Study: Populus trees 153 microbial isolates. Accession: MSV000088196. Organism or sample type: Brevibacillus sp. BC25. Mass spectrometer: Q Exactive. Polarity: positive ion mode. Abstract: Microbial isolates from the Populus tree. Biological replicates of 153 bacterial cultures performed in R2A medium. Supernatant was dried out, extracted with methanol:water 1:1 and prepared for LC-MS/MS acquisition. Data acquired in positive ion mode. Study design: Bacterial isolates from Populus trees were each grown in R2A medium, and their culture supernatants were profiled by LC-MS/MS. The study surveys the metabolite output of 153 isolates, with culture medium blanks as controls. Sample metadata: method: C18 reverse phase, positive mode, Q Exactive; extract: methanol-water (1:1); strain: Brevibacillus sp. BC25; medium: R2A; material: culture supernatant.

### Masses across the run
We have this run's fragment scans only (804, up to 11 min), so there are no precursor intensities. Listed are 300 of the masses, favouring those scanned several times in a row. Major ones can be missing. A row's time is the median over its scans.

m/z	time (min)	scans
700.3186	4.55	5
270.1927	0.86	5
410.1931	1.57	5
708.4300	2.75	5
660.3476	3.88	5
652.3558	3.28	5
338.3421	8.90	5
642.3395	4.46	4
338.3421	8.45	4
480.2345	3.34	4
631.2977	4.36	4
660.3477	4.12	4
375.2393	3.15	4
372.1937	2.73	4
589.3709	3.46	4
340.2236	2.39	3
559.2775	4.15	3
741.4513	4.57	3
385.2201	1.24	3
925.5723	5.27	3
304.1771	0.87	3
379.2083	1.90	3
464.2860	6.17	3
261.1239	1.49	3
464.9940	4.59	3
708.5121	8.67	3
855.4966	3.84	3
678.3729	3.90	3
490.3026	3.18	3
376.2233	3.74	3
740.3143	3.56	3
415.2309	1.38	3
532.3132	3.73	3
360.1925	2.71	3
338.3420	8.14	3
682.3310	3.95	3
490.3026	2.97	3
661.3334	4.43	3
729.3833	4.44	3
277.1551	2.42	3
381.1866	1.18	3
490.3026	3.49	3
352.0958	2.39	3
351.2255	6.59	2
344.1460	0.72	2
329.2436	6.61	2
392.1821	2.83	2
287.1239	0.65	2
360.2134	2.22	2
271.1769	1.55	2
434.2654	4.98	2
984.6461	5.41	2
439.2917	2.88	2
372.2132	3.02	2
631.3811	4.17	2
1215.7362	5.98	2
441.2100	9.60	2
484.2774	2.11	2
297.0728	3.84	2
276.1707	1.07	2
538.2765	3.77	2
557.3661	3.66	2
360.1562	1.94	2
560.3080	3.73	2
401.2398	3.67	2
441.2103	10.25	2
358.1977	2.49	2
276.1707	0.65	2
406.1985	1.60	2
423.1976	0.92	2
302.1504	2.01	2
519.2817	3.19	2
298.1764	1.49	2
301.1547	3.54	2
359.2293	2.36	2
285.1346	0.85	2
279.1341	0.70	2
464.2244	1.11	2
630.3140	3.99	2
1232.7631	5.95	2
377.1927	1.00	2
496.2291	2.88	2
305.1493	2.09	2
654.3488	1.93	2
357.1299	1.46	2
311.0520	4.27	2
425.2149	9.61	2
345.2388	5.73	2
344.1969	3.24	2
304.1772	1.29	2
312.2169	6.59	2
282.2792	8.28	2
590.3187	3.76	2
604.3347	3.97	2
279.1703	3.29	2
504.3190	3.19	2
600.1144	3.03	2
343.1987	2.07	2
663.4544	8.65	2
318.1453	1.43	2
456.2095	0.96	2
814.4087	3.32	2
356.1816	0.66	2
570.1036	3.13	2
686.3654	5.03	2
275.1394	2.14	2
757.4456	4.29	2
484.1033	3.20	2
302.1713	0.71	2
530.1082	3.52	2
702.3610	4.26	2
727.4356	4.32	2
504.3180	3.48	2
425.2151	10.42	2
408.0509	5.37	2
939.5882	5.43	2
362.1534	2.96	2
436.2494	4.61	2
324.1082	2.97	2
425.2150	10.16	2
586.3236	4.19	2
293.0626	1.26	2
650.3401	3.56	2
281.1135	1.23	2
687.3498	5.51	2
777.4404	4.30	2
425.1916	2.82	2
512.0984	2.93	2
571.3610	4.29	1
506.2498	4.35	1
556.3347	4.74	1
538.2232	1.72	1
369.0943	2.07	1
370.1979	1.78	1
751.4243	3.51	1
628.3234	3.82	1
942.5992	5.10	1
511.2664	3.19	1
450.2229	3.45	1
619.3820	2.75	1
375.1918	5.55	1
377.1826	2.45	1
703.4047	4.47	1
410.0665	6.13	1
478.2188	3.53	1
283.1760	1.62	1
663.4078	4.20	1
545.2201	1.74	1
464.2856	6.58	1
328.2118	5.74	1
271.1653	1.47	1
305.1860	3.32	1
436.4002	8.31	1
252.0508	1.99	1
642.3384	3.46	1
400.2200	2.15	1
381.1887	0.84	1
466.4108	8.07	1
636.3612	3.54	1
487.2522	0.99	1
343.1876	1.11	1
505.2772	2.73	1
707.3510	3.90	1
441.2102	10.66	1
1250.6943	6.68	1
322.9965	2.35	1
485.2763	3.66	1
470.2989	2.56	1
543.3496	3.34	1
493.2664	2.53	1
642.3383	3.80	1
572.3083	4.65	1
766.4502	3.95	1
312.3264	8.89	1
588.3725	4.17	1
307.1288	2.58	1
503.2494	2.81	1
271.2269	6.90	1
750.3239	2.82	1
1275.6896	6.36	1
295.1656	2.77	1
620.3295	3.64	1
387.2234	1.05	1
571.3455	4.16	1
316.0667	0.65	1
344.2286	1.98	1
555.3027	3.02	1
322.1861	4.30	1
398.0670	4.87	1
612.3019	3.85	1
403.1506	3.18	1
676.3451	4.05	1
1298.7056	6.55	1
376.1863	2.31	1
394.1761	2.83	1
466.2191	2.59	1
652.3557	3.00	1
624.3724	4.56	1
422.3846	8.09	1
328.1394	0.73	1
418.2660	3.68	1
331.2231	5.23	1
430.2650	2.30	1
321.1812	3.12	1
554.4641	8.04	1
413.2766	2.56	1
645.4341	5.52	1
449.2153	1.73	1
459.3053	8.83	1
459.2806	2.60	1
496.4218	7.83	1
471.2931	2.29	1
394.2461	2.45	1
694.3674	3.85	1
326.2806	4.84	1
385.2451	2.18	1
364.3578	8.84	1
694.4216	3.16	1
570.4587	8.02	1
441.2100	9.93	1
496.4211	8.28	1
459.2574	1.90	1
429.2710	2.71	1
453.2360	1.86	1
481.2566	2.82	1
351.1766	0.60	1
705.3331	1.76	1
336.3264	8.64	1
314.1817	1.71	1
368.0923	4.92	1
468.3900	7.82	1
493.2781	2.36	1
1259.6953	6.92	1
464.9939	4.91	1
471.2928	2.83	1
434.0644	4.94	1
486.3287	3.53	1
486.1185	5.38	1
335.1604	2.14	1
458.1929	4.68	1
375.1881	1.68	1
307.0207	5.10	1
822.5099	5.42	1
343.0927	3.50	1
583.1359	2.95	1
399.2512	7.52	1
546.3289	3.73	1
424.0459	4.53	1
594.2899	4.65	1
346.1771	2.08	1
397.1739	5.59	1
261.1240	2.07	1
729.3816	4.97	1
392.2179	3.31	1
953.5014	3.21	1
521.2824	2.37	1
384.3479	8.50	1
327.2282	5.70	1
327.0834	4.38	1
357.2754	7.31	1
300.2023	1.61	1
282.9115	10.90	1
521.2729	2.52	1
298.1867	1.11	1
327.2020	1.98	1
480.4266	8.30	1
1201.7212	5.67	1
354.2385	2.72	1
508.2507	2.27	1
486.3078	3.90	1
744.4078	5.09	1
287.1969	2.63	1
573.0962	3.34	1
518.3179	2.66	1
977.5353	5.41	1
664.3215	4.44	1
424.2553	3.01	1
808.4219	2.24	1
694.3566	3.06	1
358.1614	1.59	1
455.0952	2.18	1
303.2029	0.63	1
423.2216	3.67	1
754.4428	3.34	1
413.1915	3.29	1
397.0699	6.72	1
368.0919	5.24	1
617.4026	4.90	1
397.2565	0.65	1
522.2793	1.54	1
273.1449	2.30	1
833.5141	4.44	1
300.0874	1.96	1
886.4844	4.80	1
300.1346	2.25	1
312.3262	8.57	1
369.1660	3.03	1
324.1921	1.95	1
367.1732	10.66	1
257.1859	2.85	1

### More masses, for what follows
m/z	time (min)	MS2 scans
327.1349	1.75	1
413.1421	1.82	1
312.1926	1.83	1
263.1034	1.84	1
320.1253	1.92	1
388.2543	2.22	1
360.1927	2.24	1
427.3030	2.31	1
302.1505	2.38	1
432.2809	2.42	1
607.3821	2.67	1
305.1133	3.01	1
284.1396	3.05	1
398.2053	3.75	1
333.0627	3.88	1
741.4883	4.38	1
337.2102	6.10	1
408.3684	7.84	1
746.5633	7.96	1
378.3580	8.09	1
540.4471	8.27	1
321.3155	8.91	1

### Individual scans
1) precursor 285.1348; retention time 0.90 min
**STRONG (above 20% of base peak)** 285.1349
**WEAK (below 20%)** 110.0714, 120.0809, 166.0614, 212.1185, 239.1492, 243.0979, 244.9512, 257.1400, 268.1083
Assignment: [M+H]+ of C15H16N4O2; a weak lead is CYCLO(-HIS-PHE), O=C1NC(Cc2cnc[nH]2)C(=O)NC1Cc1ccccc1 or something close to it. (p = 0.63). Class: Carboxylic acids and derivatives.
Peak formulas, by exact mass: 110.0714 = C5H8N3+ | 166.0614 = C7H8N3O2+ | 212.1185 = C13H14N3+ loss of C2H3NO2 | 257.1400 = C14H17N4O+ loss of CO | 268.1083 = C15H14N3O2+ loss of NH3 | 285.1349 = C15H17N4O2+ precursor

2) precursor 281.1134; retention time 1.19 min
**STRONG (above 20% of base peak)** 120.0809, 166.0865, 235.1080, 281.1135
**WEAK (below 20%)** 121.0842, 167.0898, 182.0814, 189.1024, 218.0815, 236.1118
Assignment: Level 3: C13H16N2O5 | [M+H]+ | Asp-Phe or isomer | NC(CC(=O)O)C(O)=NC(Cc1ccccc1)C(=O)O. Class: Organic acids and derivatives / Carboxylic acids and derivatives.
Peak formulas, by exact mass: 166.0865 = C9H12NO2+ | 235.1080 = C12H15N2O3+ loss of CH2O2 | 281.1135 = C13H17N2O5+ precursor

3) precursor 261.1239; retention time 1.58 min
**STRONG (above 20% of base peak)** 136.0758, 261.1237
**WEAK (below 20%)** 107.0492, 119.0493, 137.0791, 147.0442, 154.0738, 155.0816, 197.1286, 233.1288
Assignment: [M+H]+ of C14H16N2O3. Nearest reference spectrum cyclo(tyrosyl-prolyl), C1(Cc2ccc(O)cc2)N=C(O)C2CCCN2C1=O; the fit is partial, so an isomer is as likely. Compound class: Organic acids and derivatives > Carboxylic acids and derivatives.
Peak formulas, by exact mass: 107.0492 = C7H7O+ | 119.0493 = C8H7O+ | 136.0758 = C8H10NO+ | 147.0442 = C9H7O2+ | 155.0816 = C7H11N2O2+ | 233.1288 = C13H17N2O2+ loss of CO | 261.1237 = C14H17N2O3+ precursor

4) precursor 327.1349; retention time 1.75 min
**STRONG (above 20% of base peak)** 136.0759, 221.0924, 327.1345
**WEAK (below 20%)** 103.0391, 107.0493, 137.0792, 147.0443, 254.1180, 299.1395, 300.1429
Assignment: [M+H]+ of C18H18N2O4; a weak lead is O=C1NC(Cc2ccc(O)cc2)C(=O)NC1Cc1ccc(O)cc1 or something close to it. (p = 0.68).
Peak formulas, by exact mass: 103.0391 = C4H7O3+ | 107.0493 = C7H7O+ | 136.0759 = C8H10NO+ | 221.0924 = C11H13N2O3+ | 254.1180 = C16H16NO2+ loss of C2H3NO2 | 299.1395 = C17H19N2O3+ loss of CO | 327.1345 = C18H19N2O4+ precursor

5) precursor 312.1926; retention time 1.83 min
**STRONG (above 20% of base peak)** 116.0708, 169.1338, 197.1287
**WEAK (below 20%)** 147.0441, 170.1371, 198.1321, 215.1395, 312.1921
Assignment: [M+H]+ of C15H25N3O4; a weak lead is Pro-Val-Pro, CC(C)C(NC(=O)C1CCCN1)C(=O)N1CCCC1C(=O)O or something close to it. (p = 0.52). Class: Carboxylic acids and derivatives.
Structure candidates for C15H25N3O4 [M+H]+, most likely first: Pro-Val-Pro, CC(C)C(NC(=O)C1CCCN1)C(=O)N1CCCC1C(=O)O 30% | Val-pro-pro, CC(C)C(N)C(=O)N1CCCC1C(=O)N1CCCC1C(=O)O 11% | other 59%
Peak formulas, by exact mass: 116.0708 = C5H10NO2+ | 169.1338 = C9H17N2O+ | 197.1287 = C10H17N2O2+ | 312.1921 = C15H26N3O4+ precursor

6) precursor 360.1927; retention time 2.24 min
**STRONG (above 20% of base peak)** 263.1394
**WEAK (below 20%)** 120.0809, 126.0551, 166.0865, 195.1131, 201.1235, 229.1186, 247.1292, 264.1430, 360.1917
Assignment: [M+H]+ of C19H25N3O4; a weak lead is Pro-Pro-Phe, O=C(O)C(Cc1ccccc1)NC(=O)C1CCCN1C(=O)C1CCCN1 or something close to it. (p = 0.54).
Peak formulas, by exact mass: 126.0551 = C6H8NO2+ | 166.0865 = C9H12NO2+ | 195.1131 = C10H15N2O2+ | 201.1235 = C9H17N2O3+ | 263.1394 = C14H19N2O3+ loss of C5H7NO | 360.1917 = C19H26N3O4+ precursor

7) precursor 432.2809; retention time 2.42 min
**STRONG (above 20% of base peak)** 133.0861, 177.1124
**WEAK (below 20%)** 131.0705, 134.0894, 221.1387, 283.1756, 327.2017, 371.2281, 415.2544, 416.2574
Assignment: C18H38O10, seen as [M+NH4]+; assigned to Nonaethylene glycol, OCCOCCOCCOCCOCCOCCOCCOCCOCCO. (p = 0.92). Class: Organooxygen compounds.
Structure candidates for C18H38O10 [M+NH4]+, most likely first: Nonaethylene glycol, OCCOCCOCCOCCOCCOCCOCCOCCOCCO 92% | other 8%
Peak formulas, by exact mass: 133.0861 = C6H13O3+ from *CCOCCOCCO | 177.1124 = C8H17O4+ from *CCOCCOCCOCCO | 221.1387 = C10H21O5+ from *CCOCCOCCOCCOCCO | 415.2544 = C18H39O10+ loss of NH3

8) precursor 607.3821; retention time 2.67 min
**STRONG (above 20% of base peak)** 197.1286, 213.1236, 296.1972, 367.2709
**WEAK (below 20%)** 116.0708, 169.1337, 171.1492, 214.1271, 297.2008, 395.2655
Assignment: [M+H]+ of C30H50N6O7; a weak lead is CC(C)C(NC(=O)C1CCCN1)C(=O)NC(C(=O)NC(C(=O)N1CCCC1C(=O)N1CCCC1C(=O)O)C(C)C)C(C)C or something close to it. (p = 0.65). Class: Polypeptides.
Peak formulas, by exact mass: 116.0708 = C5H10NO2+ | 169.1337 = C9H17N2O+ | 171.1492 = C9H19N2O+ | 197.1286 = C10H17N2O2+ | 213.1236 = C10H17N2O3+ | 296.1972 = C15H26N3O3+ | 367.2709 = C19H35N4O3+ | 395.2655 = C20H35N4O4+

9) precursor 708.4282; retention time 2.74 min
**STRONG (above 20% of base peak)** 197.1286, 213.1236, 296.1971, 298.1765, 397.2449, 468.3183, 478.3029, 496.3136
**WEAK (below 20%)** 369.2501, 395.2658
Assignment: Likely CC(C)C(NC(=O)C(NC(=O)C1CCCN1C(=O)C(N)C(C)O)C(C)C)C(=O)NC(C(=O)N1CCCC1C(=O)N1CCCC1C(=O)O)C(C)C or a close isomer (C34H57N7O9, [M+H]+). (p = 0.80). Class: Polypeptides.
Peak formulas, by exact mass: 197.1286 = C10H17N2O2+ | 213.1236 = C10H17N2O3+ | 296.1971 = C15H26N3O3+ | 298.1765 = C14H24N3O4+ | 496.3136 = C24H42N5O6+

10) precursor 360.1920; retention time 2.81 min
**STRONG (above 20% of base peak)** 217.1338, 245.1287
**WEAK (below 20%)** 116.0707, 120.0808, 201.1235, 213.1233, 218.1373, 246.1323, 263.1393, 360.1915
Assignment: Likely Pro-Phe-Pro, O=C(NC(Cc1ccccc1)C(=O)N1CCCC1C(=O)O)C1CCCN1 or a close isomer (C19H25N3O4, [M+H]+). (p = 0.73). Class: Polypeptides.
Peak formulas, by exact mass: 116.0707 = C5H10NO2+ | 201.1235 = C9H17N2O3+ | 217.1338 = C13H17N2O+ | 245.1287 = C14H17N2O2+ | 263.1393 = C14H19N2O3+ loss of C5H7NO | 360.1915 = C19H26N3O4+ precursor

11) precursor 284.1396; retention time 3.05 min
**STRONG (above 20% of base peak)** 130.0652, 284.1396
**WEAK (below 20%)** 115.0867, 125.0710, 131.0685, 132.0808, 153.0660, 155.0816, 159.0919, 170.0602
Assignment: Putatively cyclo(L-Trp-L-Pro) (C16H17N3O2, [M+H]+): O=C1NC(Cc2c[nH]c3ccccc23)C(=O)N2CCCC12. Compound class: Organic acids and derivatives / Carboxylic acids and derivatives.
Peak formulas, by exact mass: 115.0867 = C5H11N2O+ | 125.0710 = C6H9N2O+ | 130.0652 = C9H8N+ indolylmethyl (quinolinium) | 132.0808 = C9H10N+ from *Cc1c[nH]c2ccccc12 | 153.0660 = C7H9N2O2+ from *C1NC(=O)C2CCCN2C1=O | 155.0816 = C7H11N2O2+ from *C1NC(=O)C2CCCN2C1=O | 159.0919 = C10H11N2+ tryptophan immonium | 170.0602 = C11H8NO+ | 284.1396 = C16H18N3O2+ precursor

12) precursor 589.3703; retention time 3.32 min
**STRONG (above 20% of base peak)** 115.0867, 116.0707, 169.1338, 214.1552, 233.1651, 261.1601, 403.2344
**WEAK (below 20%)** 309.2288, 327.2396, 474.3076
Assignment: [M+H]+ of C30H48N6O6; a weak lead is CC(C)CC(NC(=O)C(CCCN)NC(=O)C(N)C(C)C)C(=O)NC(Cc1ccccc1)C(=O)N1CCCC1C(=O)O or something close to it. (p = 0.52). Class: Polypeptides.
Structure candidates for C30H48N6O6 [M+H]+, most likely first: CC(C)CC(NC(=O)C(CCCN)NC(=O)C(N)C(C)C)C(=O)NC(Cc1ccccc1)C(=O)N1CCCC1C(=O)O 16% | other 84%
Peak formulas, by exact mass: 115.0867 = C5H11N2O+ | 116.0707 = C5H10NO2+ | 169.1338 = C9H17N2O+ | 214.1552 = C10H20N3O2+ | 233.1651 = C14H21N2O+ | 261.1601 = C15H21N2O2+ | 309.2288 = C16H29N4O2+ | 327.2396 = C16H31N4O3+ | 403.2344 = C21H31N4O4+ | 474.3076 = C25H40N5O4+

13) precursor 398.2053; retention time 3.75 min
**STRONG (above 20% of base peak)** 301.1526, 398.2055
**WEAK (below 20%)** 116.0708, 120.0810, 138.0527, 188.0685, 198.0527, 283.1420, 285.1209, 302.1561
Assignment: [M+Na]+ of C20H29N3O4; a weak lead is Phe-Leu-Pro, CC(C)CC(NC(=O)C(N)Cc1ccccc1)C(=O)N1CCCC1C(=O)O or something close to it. (p = 0.51). Class: Carboxylic acids and derivatives.
Structure candidates for C20H29N3O4 [M+Na]+, most likely first: Phe-Ile-Pro, CCC(C)C(NC(=O)C(N)Cc1ccccc1)C(=O)N1CCCC1C(=O)O 10% | Phe-Leu-Pro, CC(C)CC(NC(=O)C(N)Cc1ccccc1)C(=O)N1CCCC1C(=O)O 10% | other 80%
Peak formulas, by exact mass: 116.0708 = C5H10NO2+ | 138.0527 = C5H9NNaO2+ | 198.0527 = C10H9NNaO2+ | 301.1526 = C15H22N2NaO3+ loss of C5H7NO | 398.2055 = C20H29N3NaO4+ precursor

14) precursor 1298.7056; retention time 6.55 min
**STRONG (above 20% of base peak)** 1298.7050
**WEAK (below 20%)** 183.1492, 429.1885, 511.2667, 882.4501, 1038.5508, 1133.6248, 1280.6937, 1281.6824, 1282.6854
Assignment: [M+H]+ of C67H91N15O12; a weak lead is Streptocidin C, CC(C)CC1NC(=O)C(CCCN)NC(=O)C(C(C)C)NC(=O)C(Cc2c[nH]c3ccccc23)NC(=O)C(CCC(N)=O)NC(=O)C(CC(N)=O)NC(=O)C(Cc2c[nH]c3ccccc23)NC(=O)C(CC(C)C)NC(=O)C2CCCN2C(=O)C(Cc2ccccc2)NC1=O or something close to it. (p = 0.52). Class: Carboxylic acids and derivatives.
Structure candidates for C67H91N15O12 [M+H]+, most likely first: Streptocidin C, CC(C)CC1NC(=O)C(CCCN)NC(=O)C(C(C)C)NC(=O)C(Cc2c[nH]c3ccccc23)NC(=O)C(CCC(N)=O)NC(=O)C(CC(N)=O)NC(=O)C(Cc2c[nH]c3ccccc23)NC(=O)C(CC(C)C)NC(=O)C2CCCN2C(=O)C(Cc2ccccc2)NC1=O 16% | other 84%
Peak formulas, by exact mass: 183.1492 = C10H19N2O+ | 1280.6937 = C67H90N15O11+ loss of H2O | 1281.6824 = C67H89N14O12+ loss of NH3 | 1298.7050 = C67H92N15O12+ precursor

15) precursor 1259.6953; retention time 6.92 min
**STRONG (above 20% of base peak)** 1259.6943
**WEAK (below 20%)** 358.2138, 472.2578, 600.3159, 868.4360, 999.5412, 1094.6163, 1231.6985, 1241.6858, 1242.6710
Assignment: [M+H]+ of C65H90N14O12; a weak lead is Streptocidin D, CC(C)CC1NC(=O)C(CCCN)NC(=O)C(C(C)C)NC(=O)C(Cc2c[nH]c3ccccc23)NC(=O)C(CCC(N)=O)NC(=O)C(CC(N)=O)NC(=O)C(Cc2ccccc2)NC(=O)C(CC(C)C)NC(=O)C2CCCN2C(=O)C(Cc2ccccc2)NC1=O or something close to it. (p = 0.52). Class: Carboxylic acids and derivatives.
Peak formulas, by exact mass: 358.2138 = C20H28N3O3+ | 1231.6985 = C64H91N14O11+ loss of CO | 1241.6858 = C65H89N14O11+ loss of H2O | 1242.6710 = C65H88N13O12+ loss of NH3 | 1259.6943 = C65H91N14O12+ precursor

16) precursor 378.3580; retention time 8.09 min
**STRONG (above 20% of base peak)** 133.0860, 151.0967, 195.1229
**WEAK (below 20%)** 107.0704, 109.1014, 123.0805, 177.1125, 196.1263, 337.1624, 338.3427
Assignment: [M+NH4]+ of C21H44O4; a weak lead is 2-[2-(2-pentadecoxyethoxy)ethoxy]ethanol, CCCCCCCCCCCCCCCOCCOCCOCCO or something close to it. (p = 0.54).
Peak formulas, by exact mass: 107.0704 = C4H11O3+ | 109.1014 = C8H13+ | 123.0805 = C8H11O+ | 151.0967 = C6H15O4+

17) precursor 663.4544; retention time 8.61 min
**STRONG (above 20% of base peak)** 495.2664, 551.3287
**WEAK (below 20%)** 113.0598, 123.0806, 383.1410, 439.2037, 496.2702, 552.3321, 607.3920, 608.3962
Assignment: [M+H]+, C42H63O4P, CC(C)(C)c1ccc(OP(=O)(Oc2ccc(C(C)(C)C)cc2C(C)(C)C)Oc2ccc(C(C)(C)C)cc2C(C)(C)C)c(C(C)(C)C)c1, Tris(2,4-di-tert-butylphenyl)phosphate [level 2]. Class: Organic acids and derivatives > Organic phosphoric acids and derivatives.
Peak formulas, by exact mass: 383.1410 = C22H24O4P+ | 439.2037 = C26H32O4P+ | 495.2664 = C30H40O4P+ | 551.3287 = C34H48O4P+ | 607.3920 = C38H56O4P+ loss of C4H8

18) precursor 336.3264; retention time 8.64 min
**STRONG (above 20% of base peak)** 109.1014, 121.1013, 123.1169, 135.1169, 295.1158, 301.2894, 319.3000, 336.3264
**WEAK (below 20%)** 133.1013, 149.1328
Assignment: Tentatively the lipid FA 22:2 amide (C22H41NO, [M+H]+). (p = 0.77).
Peak formulas, by exact mass: 109.1014 = C8H13+ | 121.1013 = C9H13+ | 123.1169 = C9H15+ | 133.1013 = C10H13+ | 135.1169 = C10H15+ | 149.1328 = C11H17+ | 301.2894 = C22H37+ loss of H2O + NH3 | 319.3000 = C22H39O+ loss of NH3 | 336.3264 = C22H42NO+ precursor

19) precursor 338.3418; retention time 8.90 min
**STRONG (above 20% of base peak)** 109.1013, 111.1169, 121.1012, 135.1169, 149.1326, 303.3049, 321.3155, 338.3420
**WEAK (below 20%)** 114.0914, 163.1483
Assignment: FA 22:1 amide, C22H43NO, [M+H]+ (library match). Belongs to fatty acid amide.
Peak formulas, by exact mass: 109.1013 = C8H13+ | 111.1169 = C8H15+ | 114.0914 = C6H12NO+ | 121.1012 = C9H13+ | 135.1169 = C10H15+ | 149.1326 = C11H17+ | 163.1483 = C12H19+ | 303.3049 = C22H39+ loss of H2O + NH3 | 321.3155 = C22H41O+ loss of NH3 | 338.3420 = C22H44NO+ precursor

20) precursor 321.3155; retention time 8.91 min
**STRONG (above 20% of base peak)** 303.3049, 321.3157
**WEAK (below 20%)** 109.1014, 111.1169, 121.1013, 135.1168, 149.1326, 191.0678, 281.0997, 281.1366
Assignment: Comes out with scan 19, and the two masses fit one molecule, C22H43NO, as [M+H]+ there and [M+H-NH3]+ here. From this scan alone: Tentatively the lipid FA 22:1 (C22H42O2, [M+H-H2O]+). (p = 0.57).
Peak formulas, by exact mass: 109.1014 = C8H13+ | 111.1169 = C8H15+ | 121.1013 = C9H13+ | 135.1168 = C10H15+ | 149.1326 = C11H17+ | 303.3049 = C22H39+ loss of H2O | 321.3157 = C22H41O+ precursor

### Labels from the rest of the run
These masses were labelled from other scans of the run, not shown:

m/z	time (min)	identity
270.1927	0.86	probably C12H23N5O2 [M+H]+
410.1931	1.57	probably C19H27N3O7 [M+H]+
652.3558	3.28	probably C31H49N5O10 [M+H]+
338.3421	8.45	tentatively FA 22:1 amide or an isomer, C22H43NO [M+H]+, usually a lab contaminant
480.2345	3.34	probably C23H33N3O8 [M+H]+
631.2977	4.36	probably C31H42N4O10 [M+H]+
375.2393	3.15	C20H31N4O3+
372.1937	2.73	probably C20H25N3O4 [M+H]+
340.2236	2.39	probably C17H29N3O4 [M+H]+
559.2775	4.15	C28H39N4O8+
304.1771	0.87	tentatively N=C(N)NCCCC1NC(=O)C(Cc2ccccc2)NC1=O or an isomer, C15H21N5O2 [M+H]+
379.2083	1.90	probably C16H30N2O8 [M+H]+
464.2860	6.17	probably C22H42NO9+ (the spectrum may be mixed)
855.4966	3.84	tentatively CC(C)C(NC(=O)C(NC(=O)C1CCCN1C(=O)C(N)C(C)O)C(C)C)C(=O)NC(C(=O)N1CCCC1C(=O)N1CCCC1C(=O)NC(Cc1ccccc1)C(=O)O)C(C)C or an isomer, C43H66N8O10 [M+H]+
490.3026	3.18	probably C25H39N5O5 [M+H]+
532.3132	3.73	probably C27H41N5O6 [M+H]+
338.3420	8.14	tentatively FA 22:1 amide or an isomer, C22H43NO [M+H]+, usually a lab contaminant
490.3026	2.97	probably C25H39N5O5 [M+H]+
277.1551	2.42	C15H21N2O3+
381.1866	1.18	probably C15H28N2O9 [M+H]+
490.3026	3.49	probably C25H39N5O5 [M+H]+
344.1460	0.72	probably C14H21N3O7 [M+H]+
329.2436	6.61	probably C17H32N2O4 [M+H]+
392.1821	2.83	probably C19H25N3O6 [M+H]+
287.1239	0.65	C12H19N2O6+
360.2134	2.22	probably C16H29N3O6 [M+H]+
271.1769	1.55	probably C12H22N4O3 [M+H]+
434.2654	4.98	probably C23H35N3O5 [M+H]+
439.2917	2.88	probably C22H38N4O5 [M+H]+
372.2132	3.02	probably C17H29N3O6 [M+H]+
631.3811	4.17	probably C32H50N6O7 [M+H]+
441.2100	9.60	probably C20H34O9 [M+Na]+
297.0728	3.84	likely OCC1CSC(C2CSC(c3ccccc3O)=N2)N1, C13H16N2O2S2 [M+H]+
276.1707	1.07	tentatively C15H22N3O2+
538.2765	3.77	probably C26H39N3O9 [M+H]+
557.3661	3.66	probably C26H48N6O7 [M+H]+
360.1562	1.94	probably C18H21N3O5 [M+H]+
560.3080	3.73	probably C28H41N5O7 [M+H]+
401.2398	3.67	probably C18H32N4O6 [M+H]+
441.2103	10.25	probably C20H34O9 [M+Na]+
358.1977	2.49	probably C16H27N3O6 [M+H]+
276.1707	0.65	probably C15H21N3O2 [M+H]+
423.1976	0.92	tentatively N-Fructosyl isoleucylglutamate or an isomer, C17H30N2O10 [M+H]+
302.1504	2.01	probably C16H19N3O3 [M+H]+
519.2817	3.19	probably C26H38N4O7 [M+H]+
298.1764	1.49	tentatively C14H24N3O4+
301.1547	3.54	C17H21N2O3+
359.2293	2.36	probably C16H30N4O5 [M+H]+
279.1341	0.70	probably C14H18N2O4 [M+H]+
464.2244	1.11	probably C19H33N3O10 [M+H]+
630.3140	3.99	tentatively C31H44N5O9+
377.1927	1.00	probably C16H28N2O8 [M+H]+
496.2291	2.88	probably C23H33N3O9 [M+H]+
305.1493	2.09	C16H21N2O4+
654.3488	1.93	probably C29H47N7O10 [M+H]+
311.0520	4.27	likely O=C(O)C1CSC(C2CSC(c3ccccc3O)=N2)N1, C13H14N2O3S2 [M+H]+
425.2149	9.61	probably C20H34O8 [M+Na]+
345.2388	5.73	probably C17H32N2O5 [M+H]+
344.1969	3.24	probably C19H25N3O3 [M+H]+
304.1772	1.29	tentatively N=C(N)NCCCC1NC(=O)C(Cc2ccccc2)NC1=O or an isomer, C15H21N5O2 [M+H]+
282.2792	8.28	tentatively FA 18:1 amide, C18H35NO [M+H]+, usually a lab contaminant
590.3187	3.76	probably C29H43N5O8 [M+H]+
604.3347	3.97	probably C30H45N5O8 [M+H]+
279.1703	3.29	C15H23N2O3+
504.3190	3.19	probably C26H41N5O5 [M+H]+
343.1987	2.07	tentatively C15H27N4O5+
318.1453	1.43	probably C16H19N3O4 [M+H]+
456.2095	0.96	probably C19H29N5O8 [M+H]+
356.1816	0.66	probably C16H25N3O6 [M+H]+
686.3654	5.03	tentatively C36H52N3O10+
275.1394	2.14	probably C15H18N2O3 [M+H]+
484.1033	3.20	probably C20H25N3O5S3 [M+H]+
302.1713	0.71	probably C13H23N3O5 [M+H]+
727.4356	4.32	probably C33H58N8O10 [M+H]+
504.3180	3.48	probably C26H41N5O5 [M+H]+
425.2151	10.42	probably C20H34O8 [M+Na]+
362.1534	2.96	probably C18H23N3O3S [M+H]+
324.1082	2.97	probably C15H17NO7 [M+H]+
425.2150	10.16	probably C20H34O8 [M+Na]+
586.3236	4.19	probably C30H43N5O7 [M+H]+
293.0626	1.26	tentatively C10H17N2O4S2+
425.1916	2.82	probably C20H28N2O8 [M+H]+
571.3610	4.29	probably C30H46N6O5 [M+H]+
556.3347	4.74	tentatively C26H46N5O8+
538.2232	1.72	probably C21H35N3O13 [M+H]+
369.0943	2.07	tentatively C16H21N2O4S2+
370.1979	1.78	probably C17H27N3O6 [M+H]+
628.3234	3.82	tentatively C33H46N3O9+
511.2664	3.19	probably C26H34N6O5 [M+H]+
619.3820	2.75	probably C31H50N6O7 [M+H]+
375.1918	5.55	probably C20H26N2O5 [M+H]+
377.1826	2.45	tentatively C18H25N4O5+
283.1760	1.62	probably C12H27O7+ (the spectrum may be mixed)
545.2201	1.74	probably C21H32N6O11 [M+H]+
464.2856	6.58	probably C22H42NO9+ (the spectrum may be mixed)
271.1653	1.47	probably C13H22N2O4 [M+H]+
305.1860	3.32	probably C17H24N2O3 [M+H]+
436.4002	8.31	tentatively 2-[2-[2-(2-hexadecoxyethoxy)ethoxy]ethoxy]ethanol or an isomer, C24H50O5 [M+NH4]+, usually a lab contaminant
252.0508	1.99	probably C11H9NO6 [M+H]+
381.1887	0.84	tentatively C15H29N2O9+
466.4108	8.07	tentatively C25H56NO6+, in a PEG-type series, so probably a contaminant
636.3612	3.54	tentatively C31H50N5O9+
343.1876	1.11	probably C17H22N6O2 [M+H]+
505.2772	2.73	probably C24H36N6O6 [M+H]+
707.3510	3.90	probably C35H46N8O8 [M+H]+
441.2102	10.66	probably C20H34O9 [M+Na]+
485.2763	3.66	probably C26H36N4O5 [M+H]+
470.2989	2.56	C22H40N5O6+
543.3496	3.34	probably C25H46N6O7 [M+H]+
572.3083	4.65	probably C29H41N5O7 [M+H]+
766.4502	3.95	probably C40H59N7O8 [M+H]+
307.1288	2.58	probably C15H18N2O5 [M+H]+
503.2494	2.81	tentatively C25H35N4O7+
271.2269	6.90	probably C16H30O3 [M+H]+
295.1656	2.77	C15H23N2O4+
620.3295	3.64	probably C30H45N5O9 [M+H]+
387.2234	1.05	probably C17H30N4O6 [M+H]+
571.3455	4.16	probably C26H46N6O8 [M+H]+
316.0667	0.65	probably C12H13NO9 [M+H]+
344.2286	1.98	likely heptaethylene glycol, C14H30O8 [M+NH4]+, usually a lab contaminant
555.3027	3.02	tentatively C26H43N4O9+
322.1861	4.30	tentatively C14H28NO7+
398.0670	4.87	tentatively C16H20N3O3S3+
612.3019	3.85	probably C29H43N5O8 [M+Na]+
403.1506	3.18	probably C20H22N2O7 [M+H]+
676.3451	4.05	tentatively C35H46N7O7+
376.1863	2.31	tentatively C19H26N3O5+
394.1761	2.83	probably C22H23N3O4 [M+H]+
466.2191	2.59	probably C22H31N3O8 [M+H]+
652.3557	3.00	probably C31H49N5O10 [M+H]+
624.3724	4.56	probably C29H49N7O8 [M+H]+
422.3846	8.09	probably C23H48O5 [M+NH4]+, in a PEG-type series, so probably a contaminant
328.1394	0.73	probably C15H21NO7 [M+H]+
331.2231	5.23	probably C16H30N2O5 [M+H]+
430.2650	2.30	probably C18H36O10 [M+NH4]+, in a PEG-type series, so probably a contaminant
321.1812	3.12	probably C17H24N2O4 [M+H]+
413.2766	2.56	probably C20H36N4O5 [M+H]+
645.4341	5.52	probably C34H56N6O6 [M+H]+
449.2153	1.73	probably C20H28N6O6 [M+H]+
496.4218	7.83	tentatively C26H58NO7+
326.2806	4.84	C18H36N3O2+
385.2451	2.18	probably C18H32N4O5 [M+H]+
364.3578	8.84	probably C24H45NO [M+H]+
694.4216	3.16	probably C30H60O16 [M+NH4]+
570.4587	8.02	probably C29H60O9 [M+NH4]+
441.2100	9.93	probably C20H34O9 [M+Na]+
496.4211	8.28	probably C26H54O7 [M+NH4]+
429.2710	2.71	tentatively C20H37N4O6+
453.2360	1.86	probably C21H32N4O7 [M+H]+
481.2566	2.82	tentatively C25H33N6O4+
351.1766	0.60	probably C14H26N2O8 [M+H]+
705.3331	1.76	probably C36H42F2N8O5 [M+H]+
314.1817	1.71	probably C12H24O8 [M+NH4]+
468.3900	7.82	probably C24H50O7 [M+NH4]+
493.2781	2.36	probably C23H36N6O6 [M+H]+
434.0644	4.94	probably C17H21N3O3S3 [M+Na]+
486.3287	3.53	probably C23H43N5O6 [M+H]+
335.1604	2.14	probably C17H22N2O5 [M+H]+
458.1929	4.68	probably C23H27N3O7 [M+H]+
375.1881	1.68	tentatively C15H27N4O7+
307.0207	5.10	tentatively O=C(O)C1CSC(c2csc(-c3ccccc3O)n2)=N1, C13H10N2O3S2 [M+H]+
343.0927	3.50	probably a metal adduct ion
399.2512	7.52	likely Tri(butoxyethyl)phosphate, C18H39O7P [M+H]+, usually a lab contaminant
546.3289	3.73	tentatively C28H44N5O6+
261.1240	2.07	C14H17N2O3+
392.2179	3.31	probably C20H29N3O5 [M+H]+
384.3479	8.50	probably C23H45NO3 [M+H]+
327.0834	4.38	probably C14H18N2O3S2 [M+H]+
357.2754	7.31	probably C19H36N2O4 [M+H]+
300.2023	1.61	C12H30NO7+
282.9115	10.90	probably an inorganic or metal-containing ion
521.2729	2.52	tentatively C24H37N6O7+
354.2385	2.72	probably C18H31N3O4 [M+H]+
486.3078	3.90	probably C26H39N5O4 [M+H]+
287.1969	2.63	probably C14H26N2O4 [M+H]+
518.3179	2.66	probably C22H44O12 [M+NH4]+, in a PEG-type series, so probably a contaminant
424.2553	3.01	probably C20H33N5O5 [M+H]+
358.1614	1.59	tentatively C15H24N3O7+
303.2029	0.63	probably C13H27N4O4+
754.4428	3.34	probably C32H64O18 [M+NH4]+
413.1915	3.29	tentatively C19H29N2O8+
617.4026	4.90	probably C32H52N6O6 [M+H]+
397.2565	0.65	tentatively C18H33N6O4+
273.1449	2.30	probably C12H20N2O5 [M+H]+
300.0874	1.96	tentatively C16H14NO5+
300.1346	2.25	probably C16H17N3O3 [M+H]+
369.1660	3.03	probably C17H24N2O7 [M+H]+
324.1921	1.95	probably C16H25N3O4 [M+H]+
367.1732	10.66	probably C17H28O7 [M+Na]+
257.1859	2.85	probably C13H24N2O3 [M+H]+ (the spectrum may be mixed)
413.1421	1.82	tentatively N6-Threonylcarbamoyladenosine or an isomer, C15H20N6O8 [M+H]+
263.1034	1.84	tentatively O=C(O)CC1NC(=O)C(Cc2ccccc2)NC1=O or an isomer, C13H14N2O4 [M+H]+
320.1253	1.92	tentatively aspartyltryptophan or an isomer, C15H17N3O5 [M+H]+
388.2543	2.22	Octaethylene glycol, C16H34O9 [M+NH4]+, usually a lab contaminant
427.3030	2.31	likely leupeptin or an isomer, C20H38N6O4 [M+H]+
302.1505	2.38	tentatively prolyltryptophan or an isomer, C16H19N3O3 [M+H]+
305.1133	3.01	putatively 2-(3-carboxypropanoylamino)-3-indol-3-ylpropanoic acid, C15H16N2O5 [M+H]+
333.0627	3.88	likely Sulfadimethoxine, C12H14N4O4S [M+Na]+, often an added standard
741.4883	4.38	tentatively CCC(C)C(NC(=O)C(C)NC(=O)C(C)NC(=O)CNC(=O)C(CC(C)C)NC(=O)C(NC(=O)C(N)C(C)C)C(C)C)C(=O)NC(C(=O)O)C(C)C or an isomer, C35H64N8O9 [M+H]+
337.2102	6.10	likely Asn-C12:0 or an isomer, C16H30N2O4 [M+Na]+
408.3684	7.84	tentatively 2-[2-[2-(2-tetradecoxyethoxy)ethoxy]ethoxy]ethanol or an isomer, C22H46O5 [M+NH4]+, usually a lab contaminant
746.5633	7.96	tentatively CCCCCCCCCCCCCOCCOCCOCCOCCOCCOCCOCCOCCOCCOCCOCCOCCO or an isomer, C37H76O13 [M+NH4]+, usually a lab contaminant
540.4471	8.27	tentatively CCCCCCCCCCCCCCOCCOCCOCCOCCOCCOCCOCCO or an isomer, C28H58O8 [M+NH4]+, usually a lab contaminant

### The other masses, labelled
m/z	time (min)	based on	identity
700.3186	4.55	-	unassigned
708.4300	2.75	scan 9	likely CC(C)C(NC(=O)C(NC(=O)C1CCCN1C(=O)C(N)C(C)O)C(C)C)C(=O)NC(C(=O)N1CCCC1C(=O)N1CCCC1C(=O)O)C(C)C or an isomer, C34H57N7O9 [M+H]+
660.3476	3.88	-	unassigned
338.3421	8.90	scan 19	putatively FA 22:1 amide, C22H43NO [M+H]+, usually a lab contaminant
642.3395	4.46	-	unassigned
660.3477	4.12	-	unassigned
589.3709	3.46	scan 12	tentatively CC(C)CC(NC(=O)C(CCCN)NC(=O)C(N)C(C)C)C(=O)NC(Cc1ccccc1)C(=O)N1CCCC1C(=O)O or an isomer, C30H48N6O6 [M+H]+
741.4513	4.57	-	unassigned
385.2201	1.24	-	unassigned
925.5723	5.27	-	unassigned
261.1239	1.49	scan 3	tentatively cyclo(tyrosyl-prolyl) or an isomer, C14H16N2O3 [M+H]+
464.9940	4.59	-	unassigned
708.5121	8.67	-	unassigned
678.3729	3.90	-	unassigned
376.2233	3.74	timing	probably [M+H]+ of the molecule that gives 398.2053 (tentatively Phe-Leu-Pro or an isomer)
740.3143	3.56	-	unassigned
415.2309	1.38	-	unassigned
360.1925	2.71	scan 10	likely Pro-Phe-Pro or an isomer, C19H25N3O4 [M+H]+
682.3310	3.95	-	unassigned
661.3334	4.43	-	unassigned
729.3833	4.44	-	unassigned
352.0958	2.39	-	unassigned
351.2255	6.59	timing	probably [M+Na]+ of the molecule that gives 329.2436 (C17H32N2O4)
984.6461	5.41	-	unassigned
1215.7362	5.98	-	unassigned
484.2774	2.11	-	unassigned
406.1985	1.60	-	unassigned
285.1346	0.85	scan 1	tentatively CYCLO(-HIS-PHE) or an isomer, C15H16N4O2 [M+H]+
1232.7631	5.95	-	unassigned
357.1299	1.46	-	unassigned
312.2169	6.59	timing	probably [M+H-NH3]+ of the molecule that gives 329.2436 (C17H32N2O4)
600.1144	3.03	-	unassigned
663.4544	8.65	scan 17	putatively Tris(2,4-di-tert-butylphenyl)phosphate, C42H63O4P [M+H]+, usually a lab contaminant
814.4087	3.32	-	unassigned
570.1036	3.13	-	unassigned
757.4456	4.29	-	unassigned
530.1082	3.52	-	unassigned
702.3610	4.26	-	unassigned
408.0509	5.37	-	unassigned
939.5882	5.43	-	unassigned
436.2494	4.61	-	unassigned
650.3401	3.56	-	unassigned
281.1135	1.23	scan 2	tentatively Asp-Phe or an isomer, C13H16N2O5 [M+H]+
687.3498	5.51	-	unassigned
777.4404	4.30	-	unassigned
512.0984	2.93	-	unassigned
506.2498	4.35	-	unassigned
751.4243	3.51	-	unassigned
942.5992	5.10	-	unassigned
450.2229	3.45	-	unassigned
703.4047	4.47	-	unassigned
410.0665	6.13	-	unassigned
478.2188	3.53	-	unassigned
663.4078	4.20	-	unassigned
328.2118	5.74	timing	probably [M+H-NH3]+ of the molecule that gives 345.2388 (C17H32N2O5)
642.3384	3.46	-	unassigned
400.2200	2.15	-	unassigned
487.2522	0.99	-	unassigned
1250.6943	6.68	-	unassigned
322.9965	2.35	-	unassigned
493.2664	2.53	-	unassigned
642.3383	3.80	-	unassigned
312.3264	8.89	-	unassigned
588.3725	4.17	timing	probably [M+NH4]+ of the molecule that gives 571.3455 (C26H46N6O8)
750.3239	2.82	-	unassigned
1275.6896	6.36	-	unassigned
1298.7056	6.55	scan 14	tentatively Streptocidin C or an isomer, C67H91N15O12 [M+H]+
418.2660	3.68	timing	probably [M+NH4]+ of the molecule that gives 401.2398 (C18H32N4O6)
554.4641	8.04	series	probably a PEG-type polymer or detergent, one of a series with steps of C2H4O
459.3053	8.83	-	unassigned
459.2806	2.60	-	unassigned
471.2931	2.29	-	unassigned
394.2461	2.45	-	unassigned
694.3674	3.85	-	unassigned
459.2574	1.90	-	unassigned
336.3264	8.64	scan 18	tentatively FA 22:2 amide, C22H41NO [M+H]+, usually a lab contaminant
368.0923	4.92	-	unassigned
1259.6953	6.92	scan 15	tentatively Streptocidin D or an isomer, C65H90N14O12 [M+H]+
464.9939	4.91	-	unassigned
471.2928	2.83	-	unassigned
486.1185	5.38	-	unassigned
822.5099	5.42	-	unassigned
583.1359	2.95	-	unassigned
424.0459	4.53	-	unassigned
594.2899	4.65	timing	probably [M+Na]+ of the molecule that gives 572.3083 (C29H41N5O7)
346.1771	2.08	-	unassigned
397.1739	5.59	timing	probably [M+Na]+ of the molecule that gives 375.1918 (C20H26N2O5)
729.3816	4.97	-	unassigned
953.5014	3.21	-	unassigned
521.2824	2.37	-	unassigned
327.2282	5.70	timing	probably [M+H-H2O]+ of the molecule that gives 345.2388 (C17H32N2O5)
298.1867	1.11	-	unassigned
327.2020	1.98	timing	probably [M+H]+ of the molecule that gives 344.2286 (likely heptaethylene glycol), usually a lab contaminant
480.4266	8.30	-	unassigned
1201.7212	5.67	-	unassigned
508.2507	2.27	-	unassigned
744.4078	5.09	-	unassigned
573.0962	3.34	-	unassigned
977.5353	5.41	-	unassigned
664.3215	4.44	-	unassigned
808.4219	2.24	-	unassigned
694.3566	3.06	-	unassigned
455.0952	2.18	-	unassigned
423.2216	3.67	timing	probably [M+Na]+ of the molecule that gives 401.2398 (C18H32N4O6)
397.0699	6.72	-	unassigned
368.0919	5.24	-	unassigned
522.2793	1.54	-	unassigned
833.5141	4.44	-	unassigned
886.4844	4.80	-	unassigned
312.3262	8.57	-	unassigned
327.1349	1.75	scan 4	tentatively O=C1NC(Cc2ccc(O)cc2)C(=O)NC1Cc1ccc(O)cc1 or an isomer, C18H18N2O4 [M+H]+
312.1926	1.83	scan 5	tentatively Pro-Val-Pro or an isomer, C15H25N3O4 [M+H]+
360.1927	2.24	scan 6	tentatively Pro-Pro-Phe or an isomer, C19H25N3O4 [M+H]+
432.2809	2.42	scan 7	Nonaethylene glycol, C18H38O10 [M+NH4]+, usually a lab contaminant
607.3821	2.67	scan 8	tentatively CC(C)C(NC(=O)C1CCCN1)C(=O)NC(C(=O)NC(C(=O)N1CCCC1C(=O)N1CCCC1C(=O)O)C(C)C)C(C)C or an isomer, C30H50N6O7 [M+H]+
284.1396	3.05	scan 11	putatively cyclo(L-Trp-L-Pro), C16H17N3O2 [M+H]+
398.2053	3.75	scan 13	tentatively Phe-Leu-Pro or an isomer, C20H29N3O4 [M+Na]+
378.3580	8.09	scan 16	tentatively 2-[2-(2-pentadecoxyethoxy)ethoxy]ethanol or an isomer, C21H44O4 [M+NH4]+, usually a lab contaminant
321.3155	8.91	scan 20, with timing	tentatively FA 22:1, C22H42O2 [M+H-H2O]+, though it may just be [M+H-NH3]+ of the molecule that gives 338.3421 (putatively FA 22:1 amide), usually a lab contaminant

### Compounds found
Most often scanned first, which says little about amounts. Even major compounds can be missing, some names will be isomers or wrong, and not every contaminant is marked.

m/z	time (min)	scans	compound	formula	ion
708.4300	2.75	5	likely CC(C)C(NC(=O)C(NC(=O)C1CCCN1C(=O)C(N)C(C)O)C(C)C)C(=O)NC(C(=O)N1CCCC1C(=O)N1CCCC1C(=O)O)C(C)C or an isomer	C34H57N7O9	[M+H]+
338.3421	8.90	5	putatively FA 22:1 amide, usually a lab contaminant	C22H43NO	[M+H]+
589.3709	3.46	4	tentatively CC(C)CC(NC(=O)C(CCCN)NC(=O)C(N)C(C)C)C(=O)NC(Cc1ccccc1)C(=O)N1CCCC1C(=O)O or an isomer	C30H48N6O6	[M+H]+
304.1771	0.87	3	tentatively N=C(N)NCCCC1NC(=O)C(Cc2ccccc2)NC1=O or an isomer	C15H21N5O2	[M+H]+
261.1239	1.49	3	tentatively cyclo(tyrosyl-prolyl) or an isomer	C14H16N2O3	[M+H]+
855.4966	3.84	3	tentatively CC(C)C(NC(=O)C(NC(=O)C1CCCN1C(=O)C(N)C(C)O)C(C)C)C(=O)NC(C(=O)N1CCCC1C(=O)N1CCCC1C(=O)NC(Cc1ccccc1)C(=O)O)C(C)C or an isomer	C43H66N8O10	[M+H]+
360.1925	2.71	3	likely Pro-Phe-Pro or an isomer	C19H25N3O4	[M+H]+
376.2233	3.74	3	tentatively Phe-Leu-Pro or an isomer	C20H29N3O4	probably [M+H]+
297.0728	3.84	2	likely OCC1CSC(C2CSC(c3ccccc3O)=N2)N1	C13H16N2O2S2	[M+H]+
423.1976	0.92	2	tentatively N-Fructosyl isoleucylglutamate or an isomer	C17H30N2O10	[M+H]+
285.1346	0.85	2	tentatively CYCLO(-HIS-PHE) or an isomer	C15H16N4O2	[M+H]+
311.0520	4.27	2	likely O=C(O)C1CSC(C2CSC(c3ccccc3O)=N2)N1	C13H14N2O3S2	[M+H]+
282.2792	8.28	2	tentatively FA 18:1 amide, usually a lab contaminant	C18H35NO	[M+H]+
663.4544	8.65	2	putatively Tris(2,4-di-tert-butylphenyl)phosphate, usually a lab contaminant	C42H63O4P	[M+H]+
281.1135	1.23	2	tentatively Asp-Phe or an isomer	C13H16N2O5	[M+H]+
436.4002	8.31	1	tentatively 2-[2-[2-(2-hexadecoxyethoxy)ethoxy]ethoxy]ethanol or an isomer, usually a lab contaminant	C24H50O5	[M+NH4]+
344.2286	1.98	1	likely heptaethylene glycol, usually a lab contaminant	C14H30O8	[M+NH4]+
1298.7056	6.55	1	tentatively Streptocidin C or an isomer	C67H91N15O12	[M+H]+
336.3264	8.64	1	tentatively FA 22:2 amide, usually a lab contaminant	C22H41NO	[M+H]+
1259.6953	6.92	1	tentatively Streptocidin D or an isomer	C65H90N14O12	[M+H]+
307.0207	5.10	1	tentatively O=C(O)C1CSC(c2csc(-c3ccccc3O)n2)=N1	C13H10N2O3S2	[M+H]+
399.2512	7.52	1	likely Tri(butoxyethyl)phosphate, usually a lab contaminant	C18H39O7P	[M+H]+
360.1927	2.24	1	tentatively Pro-Pro-Phe or an isomer	C19H25N3O4	[M+H]+
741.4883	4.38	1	tentatively CCC(C)C(NC(=O)C(C)NC(=O)C(C)NC(=O)CNC(=O)C(CC(C)C)NC(=O)C(NC(=O)C(N)C(C)C)C(C)C)C(=O)NC(C(=O)O)C(C)C or an isomer	C35H64N8O9	[M+H]+
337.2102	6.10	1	likely Asn-C12:0 or an isomer	C16H30N2O4	[M+Na]+
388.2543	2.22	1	Octaethylene glycol, usually a lab contaminant	C16H34O9	[M+NH4]+
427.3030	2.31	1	likely leupeptin or an isomer	C20H38N6O4	[M+H]+
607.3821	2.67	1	tentatively CC(C)C(NC(=O)C1CCCN1)C(=O)NC(C(=O)NC(C(=O)N1CCCC1C(=O)N1CCCC1C(=O)O)C(C)C)C(C)C or an isomer	C30H50N6O7	[M+H]+
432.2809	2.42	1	Nonaethylene glycol, usually a lab contaminant	C18H38O10	[M+NH4]+
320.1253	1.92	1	tentatively aspartyltryptophan or an isomer	C15H17N3O5	[M+H]+
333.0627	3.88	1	likely Sulfadimethoxine, often an added standard	C12H14N4O4S	[M+Na]+
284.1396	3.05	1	putatively cyclo(L-Trp-L-Pro)	C16H17N3O2	[M+H]+
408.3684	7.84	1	tentatively 2-[2-[2-(2-tetradecoxyethoxy)ethoxy]ethoxy]ethanol or an isomer, usually a lab contaminant	C22H46O5	[M+NH4]+
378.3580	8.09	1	tentatively 2-[2-(2-pentadecoxyethoxy)ethoxy]ethanol or an isomer, usually a lab contaminant	C21H44O4	[M+NH4]+
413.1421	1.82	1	tentatively N6-Threonylcarbamoyladenosine or an isomer	C15H20N6O8	[M+H]+
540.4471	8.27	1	tentatively CCCCCCCCCCCCCCOCCOCCOCCOCCOCCOCCOCCO or an isomer, usually a lab contaminant	C28H58O8	[M+NH4]+
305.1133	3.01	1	putatively 2-(3-carboxypropanoylamino)-3-indol-3-ylpropanoic acid	C15H16N2O5	[M+H]+
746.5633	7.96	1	tentatively CCCCCCCCCCCCCOCCOCCOCCOCCOCCOCCOCCOCCOCCOCCOCCOCCO or an isomer, usually a lab contaminant	C37H76O13	[M+NH4]+
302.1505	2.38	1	tentatively prolyltryptophan or an isomer	C16H19N3O3	[M+H]+
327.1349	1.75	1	tentatively O=C1NC(Cc2ccc(O)cc2)C(=O)NC1Cc1ccc(O)cc1 or an isomer	C18H18N2O4	[M+H]+
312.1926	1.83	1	tentatively Pro-Val-Pro or an isomer	C15H25N3O4	[M+H]+
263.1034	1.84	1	tentatively O=C(O)CC1NC(=O)C(Cc2ccccc2)NC1=O or an isomer	C13H14N2O4	[M+H]+